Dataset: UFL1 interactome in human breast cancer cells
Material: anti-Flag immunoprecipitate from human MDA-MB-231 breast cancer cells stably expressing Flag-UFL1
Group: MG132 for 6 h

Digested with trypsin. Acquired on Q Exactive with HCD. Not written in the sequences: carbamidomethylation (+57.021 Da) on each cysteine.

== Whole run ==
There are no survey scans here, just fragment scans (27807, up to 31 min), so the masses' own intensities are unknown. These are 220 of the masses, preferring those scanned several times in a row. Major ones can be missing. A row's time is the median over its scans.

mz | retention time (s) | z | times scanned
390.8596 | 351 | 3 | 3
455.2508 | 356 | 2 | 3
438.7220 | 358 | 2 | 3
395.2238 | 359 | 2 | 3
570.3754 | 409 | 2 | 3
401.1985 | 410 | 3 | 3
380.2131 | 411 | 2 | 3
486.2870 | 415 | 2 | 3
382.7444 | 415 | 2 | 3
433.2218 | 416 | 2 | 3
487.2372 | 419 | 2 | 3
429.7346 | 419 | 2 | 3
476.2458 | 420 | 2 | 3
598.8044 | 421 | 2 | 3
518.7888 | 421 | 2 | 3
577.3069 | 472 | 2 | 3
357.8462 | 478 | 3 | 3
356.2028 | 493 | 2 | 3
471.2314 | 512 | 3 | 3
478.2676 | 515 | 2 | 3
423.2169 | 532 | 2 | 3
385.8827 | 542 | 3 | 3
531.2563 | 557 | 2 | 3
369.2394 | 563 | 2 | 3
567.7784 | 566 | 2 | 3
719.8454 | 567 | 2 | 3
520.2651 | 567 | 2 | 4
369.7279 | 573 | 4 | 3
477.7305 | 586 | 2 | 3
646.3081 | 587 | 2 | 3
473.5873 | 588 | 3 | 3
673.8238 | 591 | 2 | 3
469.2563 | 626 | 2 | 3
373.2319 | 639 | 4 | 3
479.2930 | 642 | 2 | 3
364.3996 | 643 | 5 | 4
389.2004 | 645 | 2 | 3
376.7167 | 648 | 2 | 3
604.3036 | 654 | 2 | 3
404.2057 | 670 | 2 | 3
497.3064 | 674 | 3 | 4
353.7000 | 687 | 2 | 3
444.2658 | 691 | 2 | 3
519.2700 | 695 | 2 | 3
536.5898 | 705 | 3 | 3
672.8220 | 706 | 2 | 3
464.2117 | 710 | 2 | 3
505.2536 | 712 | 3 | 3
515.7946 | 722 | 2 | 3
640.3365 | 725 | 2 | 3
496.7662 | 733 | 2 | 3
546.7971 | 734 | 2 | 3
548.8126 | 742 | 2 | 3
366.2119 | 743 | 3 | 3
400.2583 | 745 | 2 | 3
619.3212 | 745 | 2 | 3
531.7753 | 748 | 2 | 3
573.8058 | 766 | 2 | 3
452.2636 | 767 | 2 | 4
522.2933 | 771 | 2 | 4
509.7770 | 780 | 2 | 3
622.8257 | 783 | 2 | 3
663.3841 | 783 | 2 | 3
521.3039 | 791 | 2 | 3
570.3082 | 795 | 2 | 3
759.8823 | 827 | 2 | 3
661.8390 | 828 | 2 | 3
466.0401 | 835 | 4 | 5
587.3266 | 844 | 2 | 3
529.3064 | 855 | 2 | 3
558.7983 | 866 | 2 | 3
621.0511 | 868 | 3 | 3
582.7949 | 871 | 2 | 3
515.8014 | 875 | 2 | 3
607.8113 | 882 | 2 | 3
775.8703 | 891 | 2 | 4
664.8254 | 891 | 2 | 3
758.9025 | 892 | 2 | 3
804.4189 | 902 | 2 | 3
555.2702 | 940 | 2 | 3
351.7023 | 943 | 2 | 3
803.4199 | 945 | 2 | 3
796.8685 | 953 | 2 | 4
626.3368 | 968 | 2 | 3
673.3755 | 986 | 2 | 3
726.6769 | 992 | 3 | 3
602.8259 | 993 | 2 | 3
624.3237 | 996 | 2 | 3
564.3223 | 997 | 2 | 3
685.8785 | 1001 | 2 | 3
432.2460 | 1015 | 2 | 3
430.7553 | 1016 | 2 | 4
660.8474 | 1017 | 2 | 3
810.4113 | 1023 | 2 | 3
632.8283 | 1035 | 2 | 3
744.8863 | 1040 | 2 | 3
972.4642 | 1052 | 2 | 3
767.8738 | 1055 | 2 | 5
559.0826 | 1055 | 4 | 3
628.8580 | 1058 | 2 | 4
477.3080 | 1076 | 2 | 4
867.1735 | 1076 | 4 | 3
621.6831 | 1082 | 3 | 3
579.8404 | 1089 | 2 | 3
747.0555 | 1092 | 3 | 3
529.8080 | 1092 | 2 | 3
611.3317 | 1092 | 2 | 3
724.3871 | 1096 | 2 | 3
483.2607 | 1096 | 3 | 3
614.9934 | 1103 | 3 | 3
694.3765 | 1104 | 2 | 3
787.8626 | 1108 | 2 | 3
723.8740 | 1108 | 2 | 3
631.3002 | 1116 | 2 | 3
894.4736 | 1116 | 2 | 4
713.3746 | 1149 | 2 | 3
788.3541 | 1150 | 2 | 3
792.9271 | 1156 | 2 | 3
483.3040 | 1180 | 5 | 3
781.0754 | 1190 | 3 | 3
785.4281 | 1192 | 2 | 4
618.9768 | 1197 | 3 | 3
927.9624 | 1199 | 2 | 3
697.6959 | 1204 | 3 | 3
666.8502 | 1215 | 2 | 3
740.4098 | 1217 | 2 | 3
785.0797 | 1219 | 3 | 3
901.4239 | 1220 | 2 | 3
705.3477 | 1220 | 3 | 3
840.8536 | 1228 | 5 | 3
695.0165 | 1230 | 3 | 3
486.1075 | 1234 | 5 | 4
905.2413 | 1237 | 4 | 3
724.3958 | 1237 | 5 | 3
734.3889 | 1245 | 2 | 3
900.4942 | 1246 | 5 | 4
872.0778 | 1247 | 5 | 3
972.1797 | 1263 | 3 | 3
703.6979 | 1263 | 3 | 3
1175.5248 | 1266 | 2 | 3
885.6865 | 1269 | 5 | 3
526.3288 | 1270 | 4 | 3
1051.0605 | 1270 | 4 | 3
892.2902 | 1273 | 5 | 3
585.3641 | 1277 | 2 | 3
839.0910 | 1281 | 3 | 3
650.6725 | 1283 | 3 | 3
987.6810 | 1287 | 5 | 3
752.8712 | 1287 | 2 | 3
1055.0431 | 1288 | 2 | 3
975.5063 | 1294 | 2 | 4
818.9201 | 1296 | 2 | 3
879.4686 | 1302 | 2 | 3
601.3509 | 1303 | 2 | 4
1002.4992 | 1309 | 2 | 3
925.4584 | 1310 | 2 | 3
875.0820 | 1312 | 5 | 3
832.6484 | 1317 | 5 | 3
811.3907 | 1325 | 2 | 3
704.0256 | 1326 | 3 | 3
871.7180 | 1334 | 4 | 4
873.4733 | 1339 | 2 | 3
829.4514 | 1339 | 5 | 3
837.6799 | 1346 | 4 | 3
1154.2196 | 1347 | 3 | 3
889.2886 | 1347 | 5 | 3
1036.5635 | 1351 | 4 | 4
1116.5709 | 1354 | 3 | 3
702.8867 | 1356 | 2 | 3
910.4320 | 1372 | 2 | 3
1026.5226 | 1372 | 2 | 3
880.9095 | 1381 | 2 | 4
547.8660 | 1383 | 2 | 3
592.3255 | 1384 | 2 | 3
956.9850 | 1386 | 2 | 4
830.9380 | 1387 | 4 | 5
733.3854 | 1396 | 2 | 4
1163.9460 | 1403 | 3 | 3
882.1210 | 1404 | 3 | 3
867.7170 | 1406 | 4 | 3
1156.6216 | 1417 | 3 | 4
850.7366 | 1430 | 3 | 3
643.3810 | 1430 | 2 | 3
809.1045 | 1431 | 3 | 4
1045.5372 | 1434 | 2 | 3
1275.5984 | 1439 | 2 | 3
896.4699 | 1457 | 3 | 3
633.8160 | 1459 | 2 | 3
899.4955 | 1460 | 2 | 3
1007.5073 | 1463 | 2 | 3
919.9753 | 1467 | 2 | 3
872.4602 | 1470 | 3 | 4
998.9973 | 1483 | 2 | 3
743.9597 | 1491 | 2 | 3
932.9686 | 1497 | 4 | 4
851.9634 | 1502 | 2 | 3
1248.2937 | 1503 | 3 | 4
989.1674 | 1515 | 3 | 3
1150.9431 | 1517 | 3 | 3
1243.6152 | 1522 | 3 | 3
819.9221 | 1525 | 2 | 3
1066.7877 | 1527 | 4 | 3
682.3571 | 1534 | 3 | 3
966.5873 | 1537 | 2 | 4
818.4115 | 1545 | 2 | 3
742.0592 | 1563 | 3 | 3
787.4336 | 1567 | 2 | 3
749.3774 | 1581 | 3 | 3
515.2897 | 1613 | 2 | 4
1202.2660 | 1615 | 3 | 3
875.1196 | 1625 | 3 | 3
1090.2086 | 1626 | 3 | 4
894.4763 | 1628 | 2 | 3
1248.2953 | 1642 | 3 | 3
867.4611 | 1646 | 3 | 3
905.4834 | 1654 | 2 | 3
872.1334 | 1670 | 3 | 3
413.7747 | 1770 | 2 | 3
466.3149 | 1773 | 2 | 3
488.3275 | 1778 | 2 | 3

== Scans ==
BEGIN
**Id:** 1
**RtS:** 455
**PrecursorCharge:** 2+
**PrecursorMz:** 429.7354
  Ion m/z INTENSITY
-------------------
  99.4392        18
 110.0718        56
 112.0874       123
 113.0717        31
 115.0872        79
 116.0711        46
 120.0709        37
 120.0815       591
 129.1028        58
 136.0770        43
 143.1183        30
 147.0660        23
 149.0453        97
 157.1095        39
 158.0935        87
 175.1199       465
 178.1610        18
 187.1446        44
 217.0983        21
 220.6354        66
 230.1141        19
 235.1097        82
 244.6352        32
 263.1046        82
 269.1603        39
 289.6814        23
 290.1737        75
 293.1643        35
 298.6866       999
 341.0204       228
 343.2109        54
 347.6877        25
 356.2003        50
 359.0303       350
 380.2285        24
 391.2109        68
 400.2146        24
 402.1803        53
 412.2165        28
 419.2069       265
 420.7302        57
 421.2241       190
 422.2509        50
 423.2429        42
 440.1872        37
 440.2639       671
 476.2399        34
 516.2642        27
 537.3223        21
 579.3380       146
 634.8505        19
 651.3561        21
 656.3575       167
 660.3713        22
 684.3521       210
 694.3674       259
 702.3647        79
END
Ranked matches:
1) FDRPPAR - secure
Ions assigned: 298.69 [y5(2+)] | 440.26 [y4] | 120.08 [imm(F)] | 175.12 [y1] | 419.21 [b3] | 694.37 [y6-NH3] | 684.35 [b6] | 421.22 [p-NH3(2+)] | 656.36 [a6] | 579.34 [y5-NH3] | 112.09 [imm(R-NH3)] | 158.09 [y1-NH3] | 263.10 [b2] | 235.11 [a2] | 290.17 [y5-NH3(2+)] | 391.21 [a3] | 220.64 [y4(2+)] | 420.73 [p-H2O(2+)] | 343.21 [y3] | 402.18 [b3-NH3] | 422.25 [y4-H2O] | 356.20 [y6(2+)] | 157.11 [y1-H2O] | 516.26 [b4] | 347.69 [y6-NH3(2+)]

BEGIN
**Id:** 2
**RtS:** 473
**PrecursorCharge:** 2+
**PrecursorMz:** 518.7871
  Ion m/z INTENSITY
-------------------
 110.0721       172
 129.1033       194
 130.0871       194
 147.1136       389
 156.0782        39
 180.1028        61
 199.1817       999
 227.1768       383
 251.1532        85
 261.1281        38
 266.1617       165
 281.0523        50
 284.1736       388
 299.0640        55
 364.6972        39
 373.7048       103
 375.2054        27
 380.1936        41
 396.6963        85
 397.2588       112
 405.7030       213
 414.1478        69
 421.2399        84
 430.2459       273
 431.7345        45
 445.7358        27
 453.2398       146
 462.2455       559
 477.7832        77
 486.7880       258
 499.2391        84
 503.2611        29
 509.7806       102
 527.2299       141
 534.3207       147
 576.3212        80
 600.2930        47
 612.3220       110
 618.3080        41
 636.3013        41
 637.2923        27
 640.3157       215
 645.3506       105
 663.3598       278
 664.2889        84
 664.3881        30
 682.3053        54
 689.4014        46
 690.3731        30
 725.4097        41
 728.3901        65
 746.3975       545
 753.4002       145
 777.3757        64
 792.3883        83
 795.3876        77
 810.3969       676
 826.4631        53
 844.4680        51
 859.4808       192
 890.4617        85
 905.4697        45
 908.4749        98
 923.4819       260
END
Ranked matches:
1) ILM(+15.99)EHIHK - secure
Ions assigned: 199.18 [a2] | 810.40 [y6] | 462.25 [y7(2+)] | 746.40 [y6-CH4SO] | 147.11 [y1] | 284.17 [y2] | 227.18 [b2] | 663.36 [y5] | 430.25 [y7-CH4SO(2+)] | 923.48 [y7] | 486.79 [p-CH4SO(2+)] | 640.32 [b5] | 405.70 [y6(2+)] | 129.10 [y1-H2O] | 130.09 [y1-NH3] | 859.48 [y7-CH4SO] | 110.07 [imm(H)] | 266.16 [y2-H2O] | 534.32 [y4] | 453.24 [y7-H2O(2+)] | 753.40 [b6] | 527.23 [internal LM(+15.99)EH] | 397.26 [y3] | 612.32 [a5] | 645.35 [y5-H2O] | 373.70 [y6-CH4SO(2+)] | 509.78 [p-H2O(2+)] | 251.15 [internal HI] | 396.70 [y6-H2O(2+)] | 890.46 [b7] | 792.39 [y6-H2O] | 576.32 [b5-CH4SO] | 414.15 [internal M(+15.99)EH] | 826.46 [b7-CH4SO] | 689.40 [b6-CH4SO] | 905.47 [y7-H2O] | 725.41 [a6] | 380.19 [internal EHI] | 261.13 [internal LM(+15.99)] | 503.26 [b4] | 445.74 [b7(2+)]

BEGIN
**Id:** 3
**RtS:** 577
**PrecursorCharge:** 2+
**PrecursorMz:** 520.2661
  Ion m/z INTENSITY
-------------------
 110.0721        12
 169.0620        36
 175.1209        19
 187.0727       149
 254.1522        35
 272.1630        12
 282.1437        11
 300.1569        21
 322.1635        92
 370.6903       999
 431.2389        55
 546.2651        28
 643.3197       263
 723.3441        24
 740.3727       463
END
Ranked matches:
1) EGIPPDQQR - secure
Ions assigned: 370.69 [y6(2+)] | 740.37 [y6] | 643.32 [y5] | 187.07 [b2] | 322.16 [y5(2+)] | 431.24 [y3] | 169.06 [b2-H2O] | 546.27 [y4] | 723.34 [y6-NH3] | 300.16 [b3] | 175.12 [y1] | 272.16 [a3] | 282.14 [b3-H2O]

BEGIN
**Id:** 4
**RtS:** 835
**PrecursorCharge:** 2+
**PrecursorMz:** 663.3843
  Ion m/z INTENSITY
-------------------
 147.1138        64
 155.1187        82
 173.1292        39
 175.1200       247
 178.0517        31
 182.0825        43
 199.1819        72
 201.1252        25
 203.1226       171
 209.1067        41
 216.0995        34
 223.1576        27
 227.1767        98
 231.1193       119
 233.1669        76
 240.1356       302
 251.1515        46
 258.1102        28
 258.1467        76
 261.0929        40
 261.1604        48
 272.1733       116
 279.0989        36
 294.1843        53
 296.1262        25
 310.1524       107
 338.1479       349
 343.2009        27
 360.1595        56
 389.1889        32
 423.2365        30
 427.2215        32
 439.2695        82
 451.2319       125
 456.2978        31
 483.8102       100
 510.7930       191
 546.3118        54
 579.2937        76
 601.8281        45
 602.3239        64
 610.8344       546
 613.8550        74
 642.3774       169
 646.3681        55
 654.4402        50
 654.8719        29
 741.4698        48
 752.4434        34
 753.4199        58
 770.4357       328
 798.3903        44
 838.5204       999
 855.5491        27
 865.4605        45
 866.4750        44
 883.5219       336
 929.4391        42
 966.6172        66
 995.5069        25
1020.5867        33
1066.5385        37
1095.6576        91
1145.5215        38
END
Ranked matches:
1) VMEKPSPLLVGR - probable
Ions assigned: 838.52 [y8] | 175.12 [y1] | 203.12 [a2] | 231.12 [b2] | 483.81 [y9(2+)] | 1095.66 [y10] | 613.86 [y11(2+)] | 966.62 [y9] | 360.16 [b3] | 654.44 [y6] | 741.47 [y7] | 865.46 [b8-NH3] | 389.19 [internal MEK] | 654.87 [p-NH3(2+)]

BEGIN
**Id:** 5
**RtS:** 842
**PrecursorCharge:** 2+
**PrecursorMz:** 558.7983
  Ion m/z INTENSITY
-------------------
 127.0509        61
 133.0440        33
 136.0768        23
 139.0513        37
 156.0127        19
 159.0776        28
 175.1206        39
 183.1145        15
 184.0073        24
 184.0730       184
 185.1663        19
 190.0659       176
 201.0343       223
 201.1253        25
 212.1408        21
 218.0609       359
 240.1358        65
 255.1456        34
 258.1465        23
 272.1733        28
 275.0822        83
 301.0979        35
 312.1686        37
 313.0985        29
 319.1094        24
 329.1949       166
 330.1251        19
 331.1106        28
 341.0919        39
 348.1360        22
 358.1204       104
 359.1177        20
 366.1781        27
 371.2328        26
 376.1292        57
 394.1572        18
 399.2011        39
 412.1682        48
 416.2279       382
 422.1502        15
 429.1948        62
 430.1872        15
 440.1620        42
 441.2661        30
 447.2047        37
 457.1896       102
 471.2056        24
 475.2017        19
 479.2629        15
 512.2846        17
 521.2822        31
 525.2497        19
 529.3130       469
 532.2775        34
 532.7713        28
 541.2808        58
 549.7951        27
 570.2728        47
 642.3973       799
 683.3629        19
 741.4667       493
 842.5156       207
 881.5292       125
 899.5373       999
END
Ranked matches:
1) GCGTVLLSGPR - secure
Ions assigned: 899.54 [y9] | 642.40 [y6] | 741.47 [y7] | 529.31 [y5] | 416.23 [y4] | 218.06 [b2] | 842.52 [y8] | 190.07 [a2] | 329.19 [y3] | 881.53 [y9-H2O] | 358.12 [b4-H2O] | 457.19 [b5-H2O] | 275.08 [b3] | 240.14 [internal GTV-H2O] | 376.13 [b4] | 570.27 [b6-H2O] | 175.12 [y1] | 399.20 [y4-NH3] | 312.17 [y3-NH3] | 447.20 [a5] | 301.10 [internal CGT-H2O] | 255.15 [y2-NH3] | 133.04 [imm(C(cam))] | 521.28 [y10-H2O(2+)] | 441.27 [y9-H2O(2+)] | 272.17 [y2] | 159.08 [internal GT] | 549.80 [p-H2O(2+)] | 371.23 [y7(2+)] | 201.13 [internal TV] | 319.11 [internal CGT] | 258.15 [internal GTV] | 348.14 [a4] | 475.20 [b5] | 683.36 [b7-H2O] | 512.28 [y5-NH3] | 183.11 [internal TV-H2O]

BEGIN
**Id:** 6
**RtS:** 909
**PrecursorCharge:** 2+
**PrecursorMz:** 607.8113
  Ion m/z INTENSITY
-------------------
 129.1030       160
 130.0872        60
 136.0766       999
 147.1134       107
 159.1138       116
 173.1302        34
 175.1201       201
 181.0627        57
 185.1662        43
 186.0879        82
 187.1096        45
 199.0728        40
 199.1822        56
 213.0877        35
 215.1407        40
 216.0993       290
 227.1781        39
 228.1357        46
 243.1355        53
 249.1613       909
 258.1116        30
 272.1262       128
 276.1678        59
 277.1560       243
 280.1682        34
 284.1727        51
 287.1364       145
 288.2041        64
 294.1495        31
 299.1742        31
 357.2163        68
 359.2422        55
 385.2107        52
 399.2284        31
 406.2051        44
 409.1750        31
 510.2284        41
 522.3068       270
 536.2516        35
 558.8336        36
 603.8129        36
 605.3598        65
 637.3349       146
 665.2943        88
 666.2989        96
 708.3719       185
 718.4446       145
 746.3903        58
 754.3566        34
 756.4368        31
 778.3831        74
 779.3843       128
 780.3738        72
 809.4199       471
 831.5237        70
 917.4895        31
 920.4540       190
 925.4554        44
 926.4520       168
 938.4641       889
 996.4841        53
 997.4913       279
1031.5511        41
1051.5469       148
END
Ranked matches:
1) YLETADYAIR - secure
Ions assigned: 136.08 [imm(Y)] | 249.16 [a2] | 938.46 [y8] | 809.42 [y7] | 522.31 [y4] | 277.16 [b2] | 175.12 [y1] | 920.45 [y8-H2O] | 708.37 [y6] | 1051.55 [y9] | 637.33 [y5] | 288.20 [y2] | 359.24 [y3] | 243.14 [internal LE] | 215.14 [internal LE-CO]

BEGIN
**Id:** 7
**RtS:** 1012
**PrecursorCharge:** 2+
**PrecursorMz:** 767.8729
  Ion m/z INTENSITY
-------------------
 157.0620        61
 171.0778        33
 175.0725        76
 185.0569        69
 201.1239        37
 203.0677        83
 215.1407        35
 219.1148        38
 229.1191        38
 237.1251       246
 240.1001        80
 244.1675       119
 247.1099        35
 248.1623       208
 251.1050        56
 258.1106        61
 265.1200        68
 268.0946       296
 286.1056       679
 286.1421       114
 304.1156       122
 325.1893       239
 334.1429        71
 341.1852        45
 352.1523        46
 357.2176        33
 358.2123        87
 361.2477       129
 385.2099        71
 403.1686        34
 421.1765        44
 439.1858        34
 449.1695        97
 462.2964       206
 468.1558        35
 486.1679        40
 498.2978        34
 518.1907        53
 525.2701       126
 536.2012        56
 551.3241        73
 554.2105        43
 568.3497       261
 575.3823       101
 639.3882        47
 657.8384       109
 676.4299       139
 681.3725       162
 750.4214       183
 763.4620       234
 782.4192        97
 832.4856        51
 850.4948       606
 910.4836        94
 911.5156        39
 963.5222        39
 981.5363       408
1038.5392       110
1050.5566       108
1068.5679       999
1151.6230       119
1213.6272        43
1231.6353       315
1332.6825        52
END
Ranked matches:
1) DSTYSMSSTLTLTK - secure
Ions assigned: 1068.57 [y10] | 286.11 [b3-H2O] | 850.49 [y8] | 981.54 [y9] | 1231.64 [y11] | 237.13 [internal TY-CO] | 763.46 [y7] | 248.16 [y2] | 462.30 [y4] | 676.43 [y6] | 361.25 [y3] | 304.12 [b3] | 657.84 [y12-H2O(2+)] | 1050.56 [y10-H2O] | 575.38 [y5] | 449.17 [b4-H2O] | 203.07 [b2] | 175.07 [a2] | 334.14 [internal STY-H2O] | 185.06 [b2-H2O] | 265.12 [internal TY] | 251.11 [internal YS] | 536.20 [b5-H2O] | 1332.68 [y12] | 832.49 [y8-H2O] | 352.15 [internal STY] | 554.21 [b5] | 1213.63 [y11-H2O] | 963.52 [y9-H2O] | 247.11 [internal TY-H2O] | 215.14 [internal TL] | 439.19 [internal STYS]

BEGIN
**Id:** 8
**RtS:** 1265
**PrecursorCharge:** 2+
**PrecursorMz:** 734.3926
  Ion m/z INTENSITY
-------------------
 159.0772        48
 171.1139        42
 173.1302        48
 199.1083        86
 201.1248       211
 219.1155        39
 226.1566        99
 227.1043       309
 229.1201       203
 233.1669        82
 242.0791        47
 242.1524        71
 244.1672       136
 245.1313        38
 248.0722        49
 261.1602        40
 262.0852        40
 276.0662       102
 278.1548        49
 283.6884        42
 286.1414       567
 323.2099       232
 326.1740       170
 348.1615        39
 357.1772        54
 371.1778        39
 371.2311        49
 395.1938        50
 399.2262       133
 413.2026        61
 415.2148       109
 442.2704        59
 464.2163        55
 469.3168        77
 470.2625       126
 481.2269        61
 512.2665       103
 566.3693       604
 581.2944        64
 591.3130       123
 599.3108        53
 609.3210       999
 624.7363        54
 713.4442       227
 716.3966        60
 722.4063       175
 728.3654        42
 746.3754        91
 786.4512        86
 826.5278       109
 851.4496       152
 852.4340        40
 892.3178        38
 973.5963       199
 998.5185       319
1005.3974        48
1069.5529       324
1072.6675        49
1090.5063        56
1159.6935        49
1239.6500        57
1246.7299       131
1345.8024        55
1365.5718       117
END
Ranked matches:
1) DLGLAFEIPPHMK - secure
Ions assigned: 609.32 [y5] | 286.14 [b3] | 1069.55 [y9] | 998.52 [y8] | 201.12 [a2] | 229.12 [b2] | 722.41 [y6] | 851.45 [y7] | 399.23 [b4] | 470.26 [b5] | 415.21 [y3] | 512.27 [y4] | 746.38 [b7] | 242.15 [internal GLA] | 442.27 [a5] | 278.15 [y2] | 371.23 [a4] | 171.11 [internal LG] | 728.37 [b7-H2O] | 219.12 [internal AF]

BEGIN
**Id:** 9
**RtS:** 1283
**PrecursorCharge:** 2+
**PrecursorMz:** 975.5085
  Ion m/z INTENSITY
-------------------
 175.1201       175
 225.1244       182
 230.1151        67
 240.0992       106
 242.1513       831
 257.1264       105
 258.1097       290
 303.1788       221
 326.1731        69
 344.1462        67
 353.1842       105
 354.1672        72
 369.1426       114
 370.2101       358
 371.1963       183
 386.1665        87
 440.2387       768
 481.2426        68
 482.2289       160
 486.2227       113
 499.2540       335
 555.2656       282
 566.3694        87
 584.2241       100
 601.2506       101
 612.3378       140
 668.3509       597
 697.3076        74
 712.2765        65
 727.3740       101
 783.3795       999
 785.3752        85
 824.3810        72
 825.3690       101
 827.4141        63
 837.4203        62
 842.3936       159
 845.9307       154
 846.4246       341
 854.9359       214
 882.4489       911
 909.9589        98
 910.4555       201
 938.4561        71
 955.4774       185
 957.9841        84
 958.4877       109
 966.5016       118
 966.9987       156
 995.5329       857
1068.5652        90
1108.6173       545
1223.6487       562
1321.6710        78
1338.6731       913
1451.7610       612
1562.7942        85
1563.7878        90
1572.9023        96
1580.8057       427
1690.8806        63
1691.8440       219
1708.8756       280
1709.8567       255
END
Ranked matches:
1) LQQELDDLLVDLDHQR - secure
Ions assigned: 783.38 [y6] | 1338.67 [y11] | 882.45 [y7] | 995.53 [y8] | 242.15 [b2] | 440.24 [y3] | 1451.76 [y12] | 668.35 [y5] | 1223.65 [y10] | 1108.62 [y9] | 1580.81 [y13] | 370.21 [b3] | 846.42 [y14-NH3(2+)] | 499.25 [b4] | 258.11 [internal QE] | 555.27 [y4] | 1708.88 [y14] | 303.18 [y2] | 1691.84 [y14-NH3] | 854.94 [y14(2+)] | 910.46 [y15-NH3(2+)] | 955.48 [b8] | 371.20 [internal QEL] | 225.12 [b2-NH3] | 175.12 [y1] | 482.23 [b4-NH3] | 842.39 [b7] | 967.00 [p-NH3(2+)] | 845.93 [y14-H2O(2+)] | 612.34 [b5] | 966.50 [p-H2O(2+)] | 486.22 [internal QELD] | 240.10 [internal QE-H2O] | 353.18 [b3-NH3] | 257.13 [internal QQ] | 825.37 [b7-NH3] | 727.37 [b6] | 909.96 [y15-H2O(2+)] | 1563.79 [y13-NH3] | 1068.57 [b9] | 386.17 [internal QQE] | 1562.79 [y13-H2O] | 824.38 [b7-H2O] | 938.46 [b8-NH3] | 481.24 [b4-H2O] | 344.15 [internal LDD] | 230.12 [internal QE-CO]

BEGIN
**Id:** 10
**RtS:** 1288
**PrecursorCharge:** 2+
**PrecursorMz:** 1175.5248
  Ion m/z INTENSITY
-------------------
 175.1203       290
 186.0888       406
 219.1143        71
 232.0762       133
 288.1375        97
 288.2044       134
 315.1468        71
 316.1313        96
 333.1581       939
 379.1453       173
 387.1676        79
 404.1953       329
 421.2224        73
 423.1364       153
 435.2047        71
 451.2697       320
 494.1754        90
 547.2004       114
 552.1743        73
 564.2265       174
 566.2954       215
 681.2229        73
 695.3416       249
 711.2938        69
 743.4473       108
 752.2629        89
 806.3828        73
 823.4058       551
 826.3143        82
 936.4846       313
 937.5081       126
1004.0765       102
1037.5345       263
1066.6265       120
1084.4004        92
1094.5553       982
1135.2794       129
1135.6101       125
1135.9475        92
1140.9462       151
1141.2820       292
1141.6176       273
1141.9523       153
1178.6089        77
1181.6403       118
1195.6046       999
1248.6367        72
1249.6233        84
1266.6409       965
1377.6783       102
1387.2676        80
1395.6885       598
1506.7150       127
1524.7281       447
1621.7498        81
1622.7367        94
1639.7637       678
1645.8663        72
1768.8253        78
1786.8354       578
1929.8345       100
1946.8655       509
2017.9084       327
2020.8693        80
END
Ranked matches:
1) NAFACFDEEATGTIQEDYLR - secure
Ions assigned: 1195.60 [y10] | 1094.56 [y9] | 1266.64 [y11] | 333.16 [b3] | 1639.76 [y14] | 1395.69 [y12] | 1786.84 [y15] | 823.41 [y6] | 1946.87 [y16] | 1524.73 [y13] | 186.09 [b2] | 404.20 [b4] | 2017.91 [y17] | 451.27 [y3] | 936.48 [y7] | 175.12 [y1] | 1037.53 [y8] | 695.34 [y5] | 566.30 [y4] | 564.23 [b5] | 379.15 [internal FAC] | 423.14 [internal CFD] | 288.20 [y2] | 232.08 [internal AC] | 1506.72 [y13-H2O] | 547.20 [b5-NH3] | 1377.68 [y12-H2O] | 1929.83 [y16-NH3] | 316.13 [b3-NH3] | 1622.74 [y14-NH3] | 494.18 [internal ACFD] | 1249.62 [y11-NH3] | 1621.75 [y14-H2O] | 387.17 [b4-NH3] | 1768.83 [y15-H2O] | 1248.64 [y11-H2O] | 315.15 [b3-H2O] | 219.11 [internal AF] | 711.29 [b6]

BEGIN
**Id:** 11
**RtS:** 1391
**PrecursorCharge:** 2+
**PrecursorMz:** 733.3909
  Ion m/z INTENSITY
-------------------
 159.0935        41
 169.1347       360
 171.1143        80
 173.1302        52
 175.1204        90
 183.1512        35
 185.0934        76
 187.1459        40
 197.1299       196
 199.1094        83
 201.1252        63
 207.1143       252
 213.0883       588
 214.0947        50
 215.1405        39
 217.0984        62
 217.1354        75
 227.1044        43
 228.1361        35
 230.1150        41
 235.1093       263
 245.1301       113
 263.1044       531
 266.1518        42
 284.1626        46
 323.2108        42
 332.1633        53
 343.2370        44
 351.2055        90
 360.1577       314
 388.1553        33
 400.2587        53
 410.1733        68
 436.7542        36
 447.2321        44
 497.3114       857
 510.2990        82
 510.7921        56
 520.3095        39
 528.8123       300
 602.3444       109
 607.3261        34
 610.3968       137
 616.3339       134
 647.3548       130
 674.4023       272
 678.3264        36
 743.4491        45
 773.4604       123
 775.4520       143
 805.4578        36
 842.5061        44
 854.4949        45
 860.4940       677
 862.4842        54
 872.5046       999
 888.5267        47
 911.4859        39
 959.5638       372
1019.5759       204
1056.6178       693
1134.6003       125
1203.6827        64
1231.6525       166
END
Ranked matches:
1) FDFPVSYLPGPVK - probable
Ions assigned: 497.31 [y5] | 1056.62 [y10] | 860.49 [y8] | 263.10 [b2] | 959.56 [y9] | 169.13 [internal PV-CO] | 360.16 [internal DFP] | 528.81 [y10(2+)] | 235.11 [a2] | 197.13 [internal PV] | 610.40 [y6] | 773.46 [y7] | 245.13 [internal FP] | 602.34 [y11(2+)] | 351.21 [internal PGPV] | 217.14 [internal FP-CO] | 410.17 [b3] | 1203.68 [y11] | 400.26 [y4] | 284.16 [internal PVS] | 343.24 [y3] | 266.15 [internal PVS-H2O]

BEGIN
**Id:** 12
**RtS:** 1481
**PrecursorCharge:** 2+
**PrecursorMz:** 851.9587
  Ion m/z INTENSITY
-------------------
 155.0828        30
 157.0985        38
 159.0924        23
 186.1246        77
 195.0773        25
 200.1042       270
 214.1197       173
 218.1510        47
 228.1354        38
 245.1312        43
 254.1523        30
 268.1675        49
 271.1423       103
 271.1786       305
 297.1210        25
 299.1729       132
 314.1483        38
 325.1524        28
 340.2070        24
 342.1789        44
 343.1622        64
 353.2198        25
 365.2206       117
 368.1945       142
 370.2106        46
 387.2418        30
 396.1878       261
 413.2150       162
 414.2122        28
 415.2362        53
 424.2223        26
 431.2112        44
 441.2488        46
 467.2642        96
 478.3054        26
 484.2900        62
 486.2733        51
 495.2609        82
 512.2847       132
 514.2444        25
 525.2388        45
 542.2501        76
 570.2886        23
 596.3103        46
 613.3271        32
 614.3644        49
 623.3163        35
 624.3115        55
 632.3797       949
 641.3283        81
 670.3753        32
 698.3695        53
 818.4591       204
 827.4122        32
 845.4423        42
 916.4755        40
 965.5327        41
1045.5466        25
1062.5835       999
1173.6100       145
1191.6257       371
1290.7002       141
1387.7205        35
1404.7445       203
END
Ranked matches:
1) AAGVNVEPFWPGLFAK - secure
Ions assigned: 1062.58 [y9] | 632.38 [y6] | 1191.63 [y10] | 271.18 [a4] | 200.10 [b3] | 396.19 [b5-NH3] | 818.46 [y7] | 1404.74 [y12] | 214.12 [internal VN] | 413.22 [b5] | 1173.61 [y10-H2O] | 1290.70 [y11] | 512.28 [b6] | 299.17 [b4] | 365.22 [y3] | 271.14 [internal GVN] | 495.26 [b6-NH3] | 641.33 [b7] | 186.12 [internal VN-CO] | 343.16 [internal NVE] | 484.29 [a6] | 415.24 [internal PGLF] | 698.37 [internal PFWPGL] | 486.27 [internal PGLFA] | 268.17 [internal PGL] | 218.15 [y2] | 370.21 [internal GVNV] | 596.31 [y10(2+)] | 431.21 [internal PFW] | 342.18 [internal AGVN] | 245.13 [internal PF] | 965.53 [y8] | 228.14 [internal AGV] | 157.10 [internal GV] | 1387.72 [y12-NH3] | 623.32 [b7-H2O] | 155.08 [internal PG] | 325.15 [internal NVE-H2O] | 478.31 [y4] | 1045.55 [y9-NH3] | 159.09 [imm(W)]

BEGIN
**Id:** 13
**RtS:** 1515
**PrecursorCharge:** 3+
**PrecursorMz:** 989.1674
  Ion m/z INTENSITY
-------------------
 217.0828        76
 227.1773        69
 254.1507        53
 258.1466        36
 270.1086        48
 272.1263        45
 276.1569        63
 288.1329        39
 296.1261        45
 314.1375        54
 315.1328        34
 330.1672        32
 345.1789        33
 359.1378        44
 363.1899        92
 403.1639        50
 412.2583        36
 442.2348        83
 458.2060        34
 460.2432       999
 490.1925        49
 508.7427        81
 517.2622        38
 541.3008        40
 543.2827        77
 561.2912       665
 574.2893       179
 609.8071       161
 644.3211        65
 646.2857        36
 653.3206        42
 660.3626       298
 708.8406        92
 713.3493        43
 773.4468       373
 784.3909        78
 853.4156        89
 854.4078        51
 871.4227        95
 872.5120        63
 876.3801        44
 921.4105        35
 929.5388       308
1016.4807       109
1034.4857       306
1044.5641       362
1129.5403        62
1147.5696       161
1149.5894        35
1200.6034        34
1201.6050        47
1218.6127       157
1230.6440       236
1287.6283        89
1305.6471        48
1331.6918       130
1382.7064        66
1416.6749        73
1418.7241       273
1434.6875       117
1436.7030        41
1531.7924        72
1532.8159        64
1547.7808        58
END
Ranked matches:
1) ILGQEGDASYLASEISTWDGVIVTPSEK - secure
Ions assigned: 460.24 [y4] | 561.29 [y5] | 773.45 [y7] | 1044.56 [y10] | 929.54 [y9] | 1034.49 [b10] | 660.36 [y6] | 1418.72 [y13] | 1230.64 [y11] | 1147.57 [b11] | 1218.61 [b12] | 1331.69 [y12] | 1434.69 [b14] | 1016.48 [b10-H2O] | 871.42 [b9] | 363.19 [y3] | 853.42 [b9-H2O] | 1287.63 [b13-H2O] | 442.23 [y4-H2O] | 784.39 [b8] | 543.28 [y5-H2O] | 217.08 [internal SE] | 1416.67 [b14-H2O] | 227.18 [b2] | 276.16 [y2] | 872.51 [y8] | 1547.78 [b15] | 314.14 [internal PSE] | 403.16 [internal TWD] | 1305.65 [b13] | 1201.61 [b12-H2O 13C] | 296.13 [internal PSE-H2O] | 272.13 [internal DGV] | 359.14 [internal WDG] | 713.35 [b7] | 541.30 [b5] | 412.26 [b4] | 258.15 [y2-H2O] | 1200.60 [b12-H2O] | 315.13 [internal GQE] | 458.21 [internal WDGV] | 345.18 [y3-H2O] | 330.17 [internal SEI]

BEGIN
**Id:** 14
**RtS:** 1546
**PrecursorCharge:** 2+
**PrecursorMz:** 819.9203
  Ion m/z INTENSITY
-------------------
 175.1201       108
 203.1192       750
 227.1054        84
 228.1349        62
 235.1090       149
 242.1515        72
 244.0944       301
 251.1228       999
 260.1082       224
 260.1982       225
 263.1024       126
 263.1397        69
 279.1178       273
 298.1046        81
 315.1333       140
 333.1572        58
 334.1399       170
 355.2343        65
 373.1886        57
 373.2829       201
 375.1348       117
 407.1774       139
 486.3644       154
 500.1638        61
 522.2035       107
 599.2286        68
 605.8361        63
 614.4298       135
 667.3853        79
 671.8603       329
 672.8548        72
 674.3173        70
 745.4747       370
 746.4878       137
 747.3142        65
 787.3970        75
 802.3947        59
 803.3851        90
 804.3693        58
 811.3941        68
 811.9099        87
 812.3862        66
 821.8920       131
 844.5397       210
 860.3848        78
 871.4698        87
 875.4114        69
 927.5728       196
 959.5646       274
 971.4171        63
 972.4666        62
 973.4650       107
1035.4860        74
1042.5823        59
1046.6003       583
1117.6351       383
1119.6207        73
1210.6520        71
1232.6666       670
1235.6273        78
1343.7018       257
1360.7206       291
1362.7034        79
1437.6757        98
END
Ranked matches:
1) FMQDASDVMQLLLK - secure
Ions assigned: 251.12 [a2] | 1232.67 [y11] | 1046.60 [y9] | 1117.64 [y10] | 745.47 [y6] | 671.86 [y12-H2O(2+)] | 244.09 [internal QD] | 1360.72 [y12] | 959.56 [y8] | 279.12 [b2] | 1343.70 [y12-NH3] | 260.20 [y2] | 260.11 [internal MQ] | 844.54 [y7] | 373.28 [y3] | 486.36 [y4] | 315.13 [internal QDA] | 407.18 [b3] | 614.43 [y5] | 375.13 [internal MQD] | 522.20 [b4] | 242.15 [internal QL] | 355.23 [internal QLL]

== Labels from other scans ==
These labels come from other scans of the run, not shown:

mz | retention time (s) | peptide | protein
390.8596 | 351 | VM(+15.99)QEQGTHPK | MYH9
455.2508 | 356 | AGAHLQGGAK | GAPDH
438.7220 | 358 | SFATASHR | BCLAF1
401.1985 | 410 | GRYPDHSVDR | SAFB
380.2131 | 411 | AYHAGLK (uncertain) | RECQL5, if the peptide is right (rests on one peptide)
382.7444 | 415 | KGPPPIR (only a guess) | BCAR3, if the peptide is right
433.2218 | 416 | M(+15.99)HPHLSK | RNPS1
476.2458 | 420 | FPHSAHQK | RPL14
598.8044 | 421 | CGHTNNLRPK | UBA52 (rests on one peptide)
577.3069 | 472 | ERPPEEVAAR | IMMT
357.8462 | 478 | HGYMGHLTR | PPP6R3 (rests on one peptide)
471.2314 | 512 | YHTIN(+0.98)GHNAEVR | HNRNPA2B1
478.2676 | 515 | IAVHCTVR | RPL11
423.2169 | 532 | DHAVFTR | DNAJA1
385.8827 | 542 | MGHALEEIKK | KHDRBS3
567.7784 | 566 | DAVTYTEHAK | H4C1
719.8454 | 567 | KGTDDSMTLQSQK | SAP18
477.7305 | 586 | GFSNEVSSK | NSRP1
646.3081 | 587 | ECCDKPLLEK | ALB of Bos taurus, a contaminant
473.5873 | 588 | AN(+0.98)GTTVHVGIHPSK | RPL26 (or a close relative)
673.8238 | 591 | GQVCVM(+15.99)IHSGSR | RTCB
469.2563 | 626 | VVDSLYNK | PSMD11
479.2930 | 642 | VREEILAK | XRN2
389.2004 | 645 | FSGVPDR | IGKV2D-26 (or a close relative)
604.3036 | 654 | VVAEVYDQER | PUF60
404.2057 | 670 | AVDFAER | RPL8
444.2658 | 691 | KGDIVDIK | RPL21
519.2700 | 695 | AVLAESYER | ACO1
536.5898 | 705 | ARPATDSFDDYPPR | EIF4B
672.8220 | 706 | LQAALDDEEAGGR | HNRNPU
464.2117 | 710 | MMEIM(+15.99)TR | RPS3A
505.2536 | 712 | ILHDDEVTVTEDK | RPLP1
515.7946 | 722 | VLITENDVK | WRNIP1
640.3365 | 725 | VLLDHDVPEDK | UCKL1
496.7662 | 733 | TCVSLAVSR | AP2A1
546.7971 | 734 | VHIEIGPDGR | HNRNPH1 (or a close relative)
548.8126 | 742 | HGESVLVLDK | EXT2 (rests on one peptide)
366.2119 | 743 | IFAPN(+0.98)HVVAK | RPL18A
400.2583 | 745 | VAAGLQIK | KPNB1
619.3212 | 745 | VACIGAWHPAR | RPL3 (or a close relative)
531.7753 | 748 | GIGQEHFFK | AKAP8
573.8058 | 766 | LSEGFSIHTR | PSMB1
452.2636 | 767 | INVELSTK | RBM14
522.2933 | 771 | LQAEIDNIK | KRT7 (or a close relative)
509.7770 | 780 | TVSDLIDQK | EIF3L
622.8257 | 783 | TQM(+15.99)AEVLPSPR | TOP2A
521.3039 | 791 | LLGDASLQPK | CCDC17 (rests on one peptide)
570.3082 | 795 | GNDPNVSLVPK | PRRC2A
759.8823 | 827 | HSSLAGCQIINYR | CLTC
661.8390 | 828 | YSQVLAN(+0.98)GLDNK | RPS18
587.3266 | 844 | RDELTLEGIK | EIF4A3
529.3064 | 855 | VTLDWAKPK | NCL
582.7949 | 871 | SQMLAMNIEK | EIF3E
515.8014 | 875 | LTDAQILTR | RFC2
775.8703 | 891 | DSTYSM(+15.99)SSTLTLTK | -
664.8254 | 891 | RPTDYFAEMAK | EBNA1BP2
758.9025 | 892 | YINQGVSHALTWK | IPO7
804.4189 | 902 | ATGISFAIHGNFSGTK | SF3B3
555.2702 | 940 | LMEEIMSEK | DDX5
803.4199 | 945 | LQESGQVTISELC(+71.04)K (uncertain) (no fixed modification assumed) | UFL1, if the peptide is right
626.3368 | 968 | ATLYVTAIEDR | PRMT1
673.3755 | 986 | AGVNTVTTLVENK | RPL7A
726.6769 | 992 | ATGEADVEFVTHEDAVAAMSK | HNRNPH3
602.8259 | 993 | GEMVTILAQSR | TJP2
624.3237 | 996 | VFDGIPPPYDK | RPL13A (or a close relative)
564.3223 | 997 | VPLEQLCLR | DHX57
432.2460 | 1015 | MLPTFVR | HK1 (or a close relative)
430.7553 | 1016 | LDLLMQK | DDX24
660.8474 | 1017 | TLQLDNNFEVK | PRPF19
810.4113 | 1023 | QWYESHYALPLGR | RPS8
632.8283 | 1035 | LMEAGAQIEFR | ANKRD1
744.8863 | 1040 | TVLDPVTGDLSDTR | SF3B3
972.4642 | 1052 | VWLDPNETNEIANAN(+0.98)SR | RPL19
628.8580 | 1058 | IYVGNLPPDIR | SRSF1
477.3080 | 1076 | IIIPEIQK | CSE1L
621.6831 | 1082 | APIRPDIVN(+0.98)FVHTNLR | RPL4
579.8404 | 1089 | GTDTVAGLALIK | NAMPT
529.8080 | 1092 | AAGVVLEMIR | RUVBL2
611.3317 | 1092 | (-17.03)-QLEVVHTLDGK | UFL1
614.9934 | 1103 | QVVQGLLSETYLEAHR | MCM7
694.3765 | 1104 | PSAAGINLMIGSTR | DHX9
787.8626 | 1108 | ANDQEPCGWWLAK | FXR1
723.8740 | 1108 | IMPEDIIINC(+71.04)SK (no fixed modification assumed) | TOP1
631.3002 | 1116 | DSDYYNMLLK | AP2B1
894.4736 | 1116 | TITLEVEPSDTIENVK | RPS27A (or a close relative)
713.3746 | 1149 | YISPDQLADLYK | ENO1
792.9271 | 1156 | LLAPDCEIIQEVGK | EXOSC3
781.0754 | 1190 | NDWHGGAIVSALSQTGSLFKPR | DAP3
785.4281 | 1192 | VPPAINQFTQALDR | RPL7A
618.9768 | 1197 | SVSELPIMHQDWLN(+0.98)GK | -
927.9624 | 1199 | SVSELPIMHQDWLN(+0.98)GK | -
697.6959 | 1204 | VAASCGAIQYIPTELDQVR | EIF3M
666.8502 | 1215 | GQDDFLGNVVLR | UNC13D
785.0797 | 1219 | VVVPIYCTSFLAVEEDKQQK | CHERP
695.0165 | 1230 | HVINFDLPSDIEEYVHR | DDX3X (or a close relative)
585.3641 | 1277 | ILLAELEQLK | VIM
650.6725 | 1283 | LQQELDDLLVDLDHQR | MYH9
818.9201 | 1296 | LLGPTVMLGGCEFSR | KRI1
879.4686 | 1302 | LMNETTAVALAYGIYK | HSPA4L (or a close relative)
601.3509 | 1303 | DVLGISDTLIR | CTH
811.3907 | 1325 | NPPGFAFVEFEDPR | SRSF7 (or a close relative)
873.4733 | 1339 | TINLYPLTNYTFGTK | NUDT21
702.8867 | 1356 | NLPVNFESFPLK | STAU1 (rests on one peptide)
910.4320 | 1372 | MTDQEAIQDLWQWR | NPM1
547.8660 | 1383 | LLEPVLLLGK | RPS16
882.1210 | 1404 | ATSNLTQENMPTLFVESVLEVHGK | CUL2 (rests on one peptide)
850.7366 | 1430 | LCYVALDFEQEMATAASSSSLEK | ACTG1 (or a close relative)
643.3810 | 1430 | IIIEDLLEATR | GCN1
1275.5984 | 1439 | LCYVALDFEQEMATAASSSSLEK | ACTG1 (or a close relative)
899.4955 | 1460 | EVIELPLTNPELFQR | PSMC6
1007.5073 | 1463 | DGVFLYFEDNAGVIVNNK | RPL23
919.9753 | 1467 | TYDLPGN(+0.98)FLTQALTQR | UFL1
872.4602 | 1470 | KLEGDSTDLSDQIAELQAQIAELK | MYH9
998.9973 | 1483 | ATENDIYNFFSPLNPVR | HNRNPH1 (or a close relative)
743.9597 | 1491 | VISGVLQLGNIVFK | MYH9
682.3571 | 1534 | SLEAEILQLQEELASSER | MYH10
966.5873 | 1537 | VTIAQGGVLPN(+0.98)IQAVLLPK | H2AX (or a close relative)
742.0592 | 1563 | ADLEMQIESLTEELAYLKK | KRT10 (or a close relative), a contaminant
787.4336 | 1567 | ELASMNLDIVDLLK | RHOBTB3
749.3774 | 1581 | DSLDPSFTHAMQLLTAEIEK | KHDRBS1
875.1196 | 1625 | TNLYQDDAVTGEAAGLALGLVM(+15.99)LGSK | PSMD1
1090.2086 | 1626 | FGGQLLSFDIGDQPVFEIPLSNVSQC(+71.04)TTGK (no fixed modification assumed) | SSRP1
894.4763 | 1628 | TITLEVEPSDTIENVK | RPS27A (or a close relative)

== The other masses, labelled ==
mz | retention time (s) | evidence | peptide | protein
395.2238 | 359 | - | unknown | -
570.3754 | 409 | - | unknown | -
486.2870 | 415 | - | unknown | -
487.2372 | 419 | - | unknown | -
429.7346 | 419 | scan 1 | FDRPPAR | SRSF7
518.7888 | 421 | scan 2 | ILM(+15.99)EHIHK | RPL19
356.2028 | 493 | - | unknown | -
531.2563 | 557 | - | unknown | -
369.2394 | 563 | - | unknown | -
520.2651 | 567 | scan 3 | EGIPPDQQR | RPS27A (or a close relative)
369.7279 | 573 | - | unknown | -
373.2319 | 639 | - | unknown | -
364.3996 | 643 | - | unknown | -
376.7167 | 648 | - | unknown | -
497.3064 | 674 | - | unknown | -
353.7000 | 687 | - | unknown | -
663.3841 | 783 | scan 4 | VMEKPSPLLVGR | G3BP2 (or a close relative)
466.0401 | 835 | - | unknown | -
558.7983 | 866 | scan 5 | GCGTVLLSGPR | RPL18
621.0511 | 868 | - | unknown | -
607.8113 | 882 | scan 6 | YLETADYAIR | AP2A1
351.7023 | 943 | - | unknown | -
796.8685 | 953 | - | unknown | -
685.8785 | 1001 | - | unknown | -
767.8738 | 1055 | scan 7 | DSTYSMSSTLTLTK | -
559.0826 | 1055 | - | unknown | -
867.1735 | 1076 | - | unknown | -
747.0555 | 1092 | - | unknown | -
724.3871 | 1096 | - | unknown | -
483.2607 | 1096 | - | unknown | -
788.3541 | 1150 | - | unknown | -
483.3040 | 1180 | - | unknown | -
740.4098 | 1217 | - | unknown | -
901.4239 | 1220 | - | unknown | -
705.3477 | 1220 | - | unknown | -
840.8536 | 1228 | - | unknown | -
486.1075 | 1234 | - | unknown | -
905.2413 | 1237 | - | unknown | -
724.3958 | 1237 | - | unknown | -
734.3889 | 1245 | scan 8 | DLGLAFEIPPHMK | DDX1
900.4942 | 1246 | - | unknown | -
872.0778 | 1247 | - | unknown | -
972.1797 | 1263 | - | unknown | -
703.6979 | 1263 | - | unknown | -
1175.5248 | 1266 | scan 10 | NAFACFDEEATGTIQEDYLR | MYL12B (or a close relative)
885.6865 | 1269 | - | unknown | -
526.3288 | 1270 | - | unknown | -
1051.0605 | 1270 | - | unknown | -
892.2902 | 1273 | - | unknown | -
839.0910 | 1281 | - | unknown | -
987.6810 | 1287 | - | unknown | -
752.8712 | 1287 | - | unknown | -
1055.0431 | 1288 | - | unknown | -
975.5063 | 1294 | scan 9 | LQQELDDLLVDLDHQR | MYH9
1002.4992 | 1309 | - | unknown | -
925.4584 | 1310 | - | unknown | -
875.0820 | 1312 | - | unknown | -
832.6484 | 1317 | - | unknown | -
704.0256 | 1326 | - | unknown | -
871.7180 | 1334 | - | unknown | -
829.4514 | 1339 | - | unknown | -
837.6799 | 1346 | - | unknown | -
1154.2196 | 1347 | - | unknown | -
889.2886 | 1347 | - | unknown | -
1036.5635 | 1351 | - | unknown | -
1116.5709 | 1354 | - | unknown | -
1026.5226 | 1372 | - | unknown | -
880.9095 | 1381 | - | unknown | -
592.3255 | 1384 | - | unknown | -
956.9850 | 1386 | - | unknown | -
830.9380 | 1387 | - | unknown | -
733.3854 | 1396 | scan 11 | FDFPVSYLPGPVK | SMPD4
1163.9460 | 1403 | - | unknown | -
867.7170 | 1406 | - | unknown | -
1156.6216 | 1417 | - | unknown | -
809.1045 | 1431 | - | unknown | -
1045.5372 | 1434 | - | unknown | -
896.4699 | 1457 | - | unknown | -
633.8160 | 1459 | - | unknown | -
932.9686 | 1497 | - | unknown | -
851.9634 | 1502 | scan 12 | AAGVNVEPFWPGLFAK | RPLP1
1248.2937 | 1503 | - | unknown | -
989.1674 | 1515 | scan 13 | ILGQEGDASYLASEISTWDGVIVTPSEK | ILF2
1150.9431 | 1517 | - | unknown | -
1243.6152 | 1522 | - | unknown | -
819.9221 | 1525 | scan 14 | FMQDASDVMQLLLK | IPO5
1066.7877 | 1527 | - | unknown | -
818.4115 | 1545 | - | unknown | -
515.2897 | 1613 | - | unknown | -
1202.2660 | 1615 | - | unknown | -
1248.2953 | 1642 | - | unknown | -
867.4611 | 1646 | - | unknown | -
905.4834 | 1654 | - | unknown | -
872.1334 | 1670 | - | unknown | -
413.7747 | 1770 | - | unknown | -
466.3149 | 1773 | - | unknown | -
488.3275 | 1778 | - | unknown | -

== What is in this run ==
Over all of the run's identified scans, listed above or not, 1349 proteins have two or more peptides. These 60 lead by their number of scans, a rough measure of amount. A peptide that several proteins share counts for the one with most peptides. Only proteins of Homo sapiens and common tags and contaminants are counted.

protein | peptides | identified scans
Myosin-9 (MYH9, P35579) | 164 | 399
E3 UFM1-protein ligase 1 (UFL1, O94874) | 68 | 121
Myosin-10 (MYH10, P35580) | 76 | 117
ATP-dependent RNA helicase DDX3X (DDX3X, O00571) | 49 | 101
Actin, cytoplasmic 2 (ACTG1, P63261) | 36 | 91
Vimentin (VIM, P08670) | 42 | 84
ATP-dependent RNA helicase DDX1 (DDX1, Q92499) | 47 | 82
26S proteasome non-ATPase regulatory subunit 2 (PSMD2, Q13200) | 45 | 78
Splicing factor 3B subunit 1 (SF3B1, O75533) | 50 | 77
ATP-dependent RNA helicase A (DHX9, Q08211) | 47 | 76
Tight junction protein 2 (TJP2, Q9UDY2) | 49 | 75
Splicing factor 3B subunit 3 (SF3B3, Q15393) | 47 | 74
Eukaryotic translation initiation factor 3 subunit A (EIF3A, Q14152) | 54 | 71
Unconventional myosin-Ic (MYO1C, O00159) | 53 | 70
Albumin (ALB, P02769, Bos taurus), a common contaminant | 43 | 70
Large ribosomal subunit protein uL4 (RPL4, P36578) | 34 | 67
RNA-splicing ligase RtcB homolog (RTCB, Q9Y3I0) | 29 | 64
ATP-dependent RNA helicase DHX15 (DHX15, O43143) | 39 | 63
Plectin (PLEC, Q15149) | 53 | 61
Pre-mRNA-processing-splicing factor 8 (PRPF8, Q6P2Q9) | 53 | 61
ATP-dependent RNA helicase DHX30 (DHX30, Q7L2E3) | 46 | 60
Serine/arginine repetitive matrix protein 2 (SRRM2, Q9UQ35) | 44 | 60
Nucleolar RNA helicase 2 (DDX21, Q9NR30) | 39 | 58
Heat shock 70 kDa protein 1A (HSPA1A, P0DMV8) | 29 | 57
Heterogeneous nuclear ribonucleoprotein H (HNRNPH1, P31943) | 21 | 57
Cleavage and polyadenylation specificity factor subunit 1 (CPSF1, Q10570) | 42 | 56
Heterogeneous nuclear ribonucleoprotein U (HNRNPU, Q00839) | 35 | 56
Heat shock cognate 71 kDa protein (HSPA8, P11142) | 35 | 56
Transitional endoplasmic reticulum ATPase (VCP, P55072) | 34 | 56
KH domain-containing, RNA-binding, signal transduction-associated protein 1 (KHDRBS1, Q07666) | 25 | 55
YLP motif-containing protein 1 (YLPM1, P49750) | 39 | 54
Myb-binding protein 1A (MYBBP1A, Q9BQG0) | 42 | 53
Thyroid hormone receptor-associated protein 3 (THRAP3, Q9Y2W1) | 34 | 53
Heterogeneous nuclear ribonucleoprotein H3 (HNRNPH3, P31942) | 18 | 53
Large ribosomal subunit protein uL3 (RPL3, P39023) | 23 | 52
Heterogeneous nuclear ribonucleoprotein M (HNRNPM, P52272) | 35 | 50
Small ribosomal subunit protein eS1 (RPS3A, P61247) | 23 | 49
Ribosome-binding protein 1 (RRBP1, Q9P2E9) | 36 | 48
Interleukin enhancer-binding factor 3 (ILF3, Q12906) | 34 | 48
Poly [ADP-ribose] polymerase 1 (PARP1, P09874) | 34 | 47
Keratin, type II cytoskeletal 1 (KRT1, P04264), a common contaminant | 33 | 47
Matrin-3 (MATR3, P43243) | 26 | 47
Probable ATP-dependent RNA helicase DDX5 (DDX5, P17844) | 29 | 46
RNA-binding protein FXR1 (FXR1, P51114) | 27 | 45
Sequestosome-1 (SQSTM1, Q13501) | 26 | 45
Eukaryotic translation initiation factor 4B (EIF4B, P23588) | 25 | 45
RNA-binding protein 10 (RBM10, P98175) | 33 | 44
Tubulin beta chain (TUBB, P07437) | 26 | 44
Large ribosomal subunit protein uL10 (RPLP0, P05388) | 23 | 44
TATA-binding protein-associated factor 2N (TAF15, Q92804) | 16 | 44
Splicing factor 3B subunit 2 (SF3B2, Q13435) | 29 | 42
Bcl-2-associated transcription factor 1 (BCLAF1, Q9NYF8) | 26 | 42
OTU domain-containing protein 4 (OTUD4, Q01804) | 31 | 41
U5 small nuclear ribonucleoprotein 200 kDa helicase (SNRNP200, O75643) | 36 | 40
Cytoplasmic aconitate hydratase (ACO1, P21399) | 28 | 40
26S proteasome non-ATPase regulatory subunit 1 (PSMD1, Q99460) | 27 | 40
Large ribosomal subunit protein uL30 (RPL7, P18124) | 22 | 40
DNA topoisomerase 2-alpha (TOP2A, P11388) | 33 | 39
U2 snRNP-associated SURP motif-containing protein (U2SURP, O15042) | 29 | 39
Keratin, type I cytoskeletal 10 (KRT10, P13645), a common contaminant | 29 | 39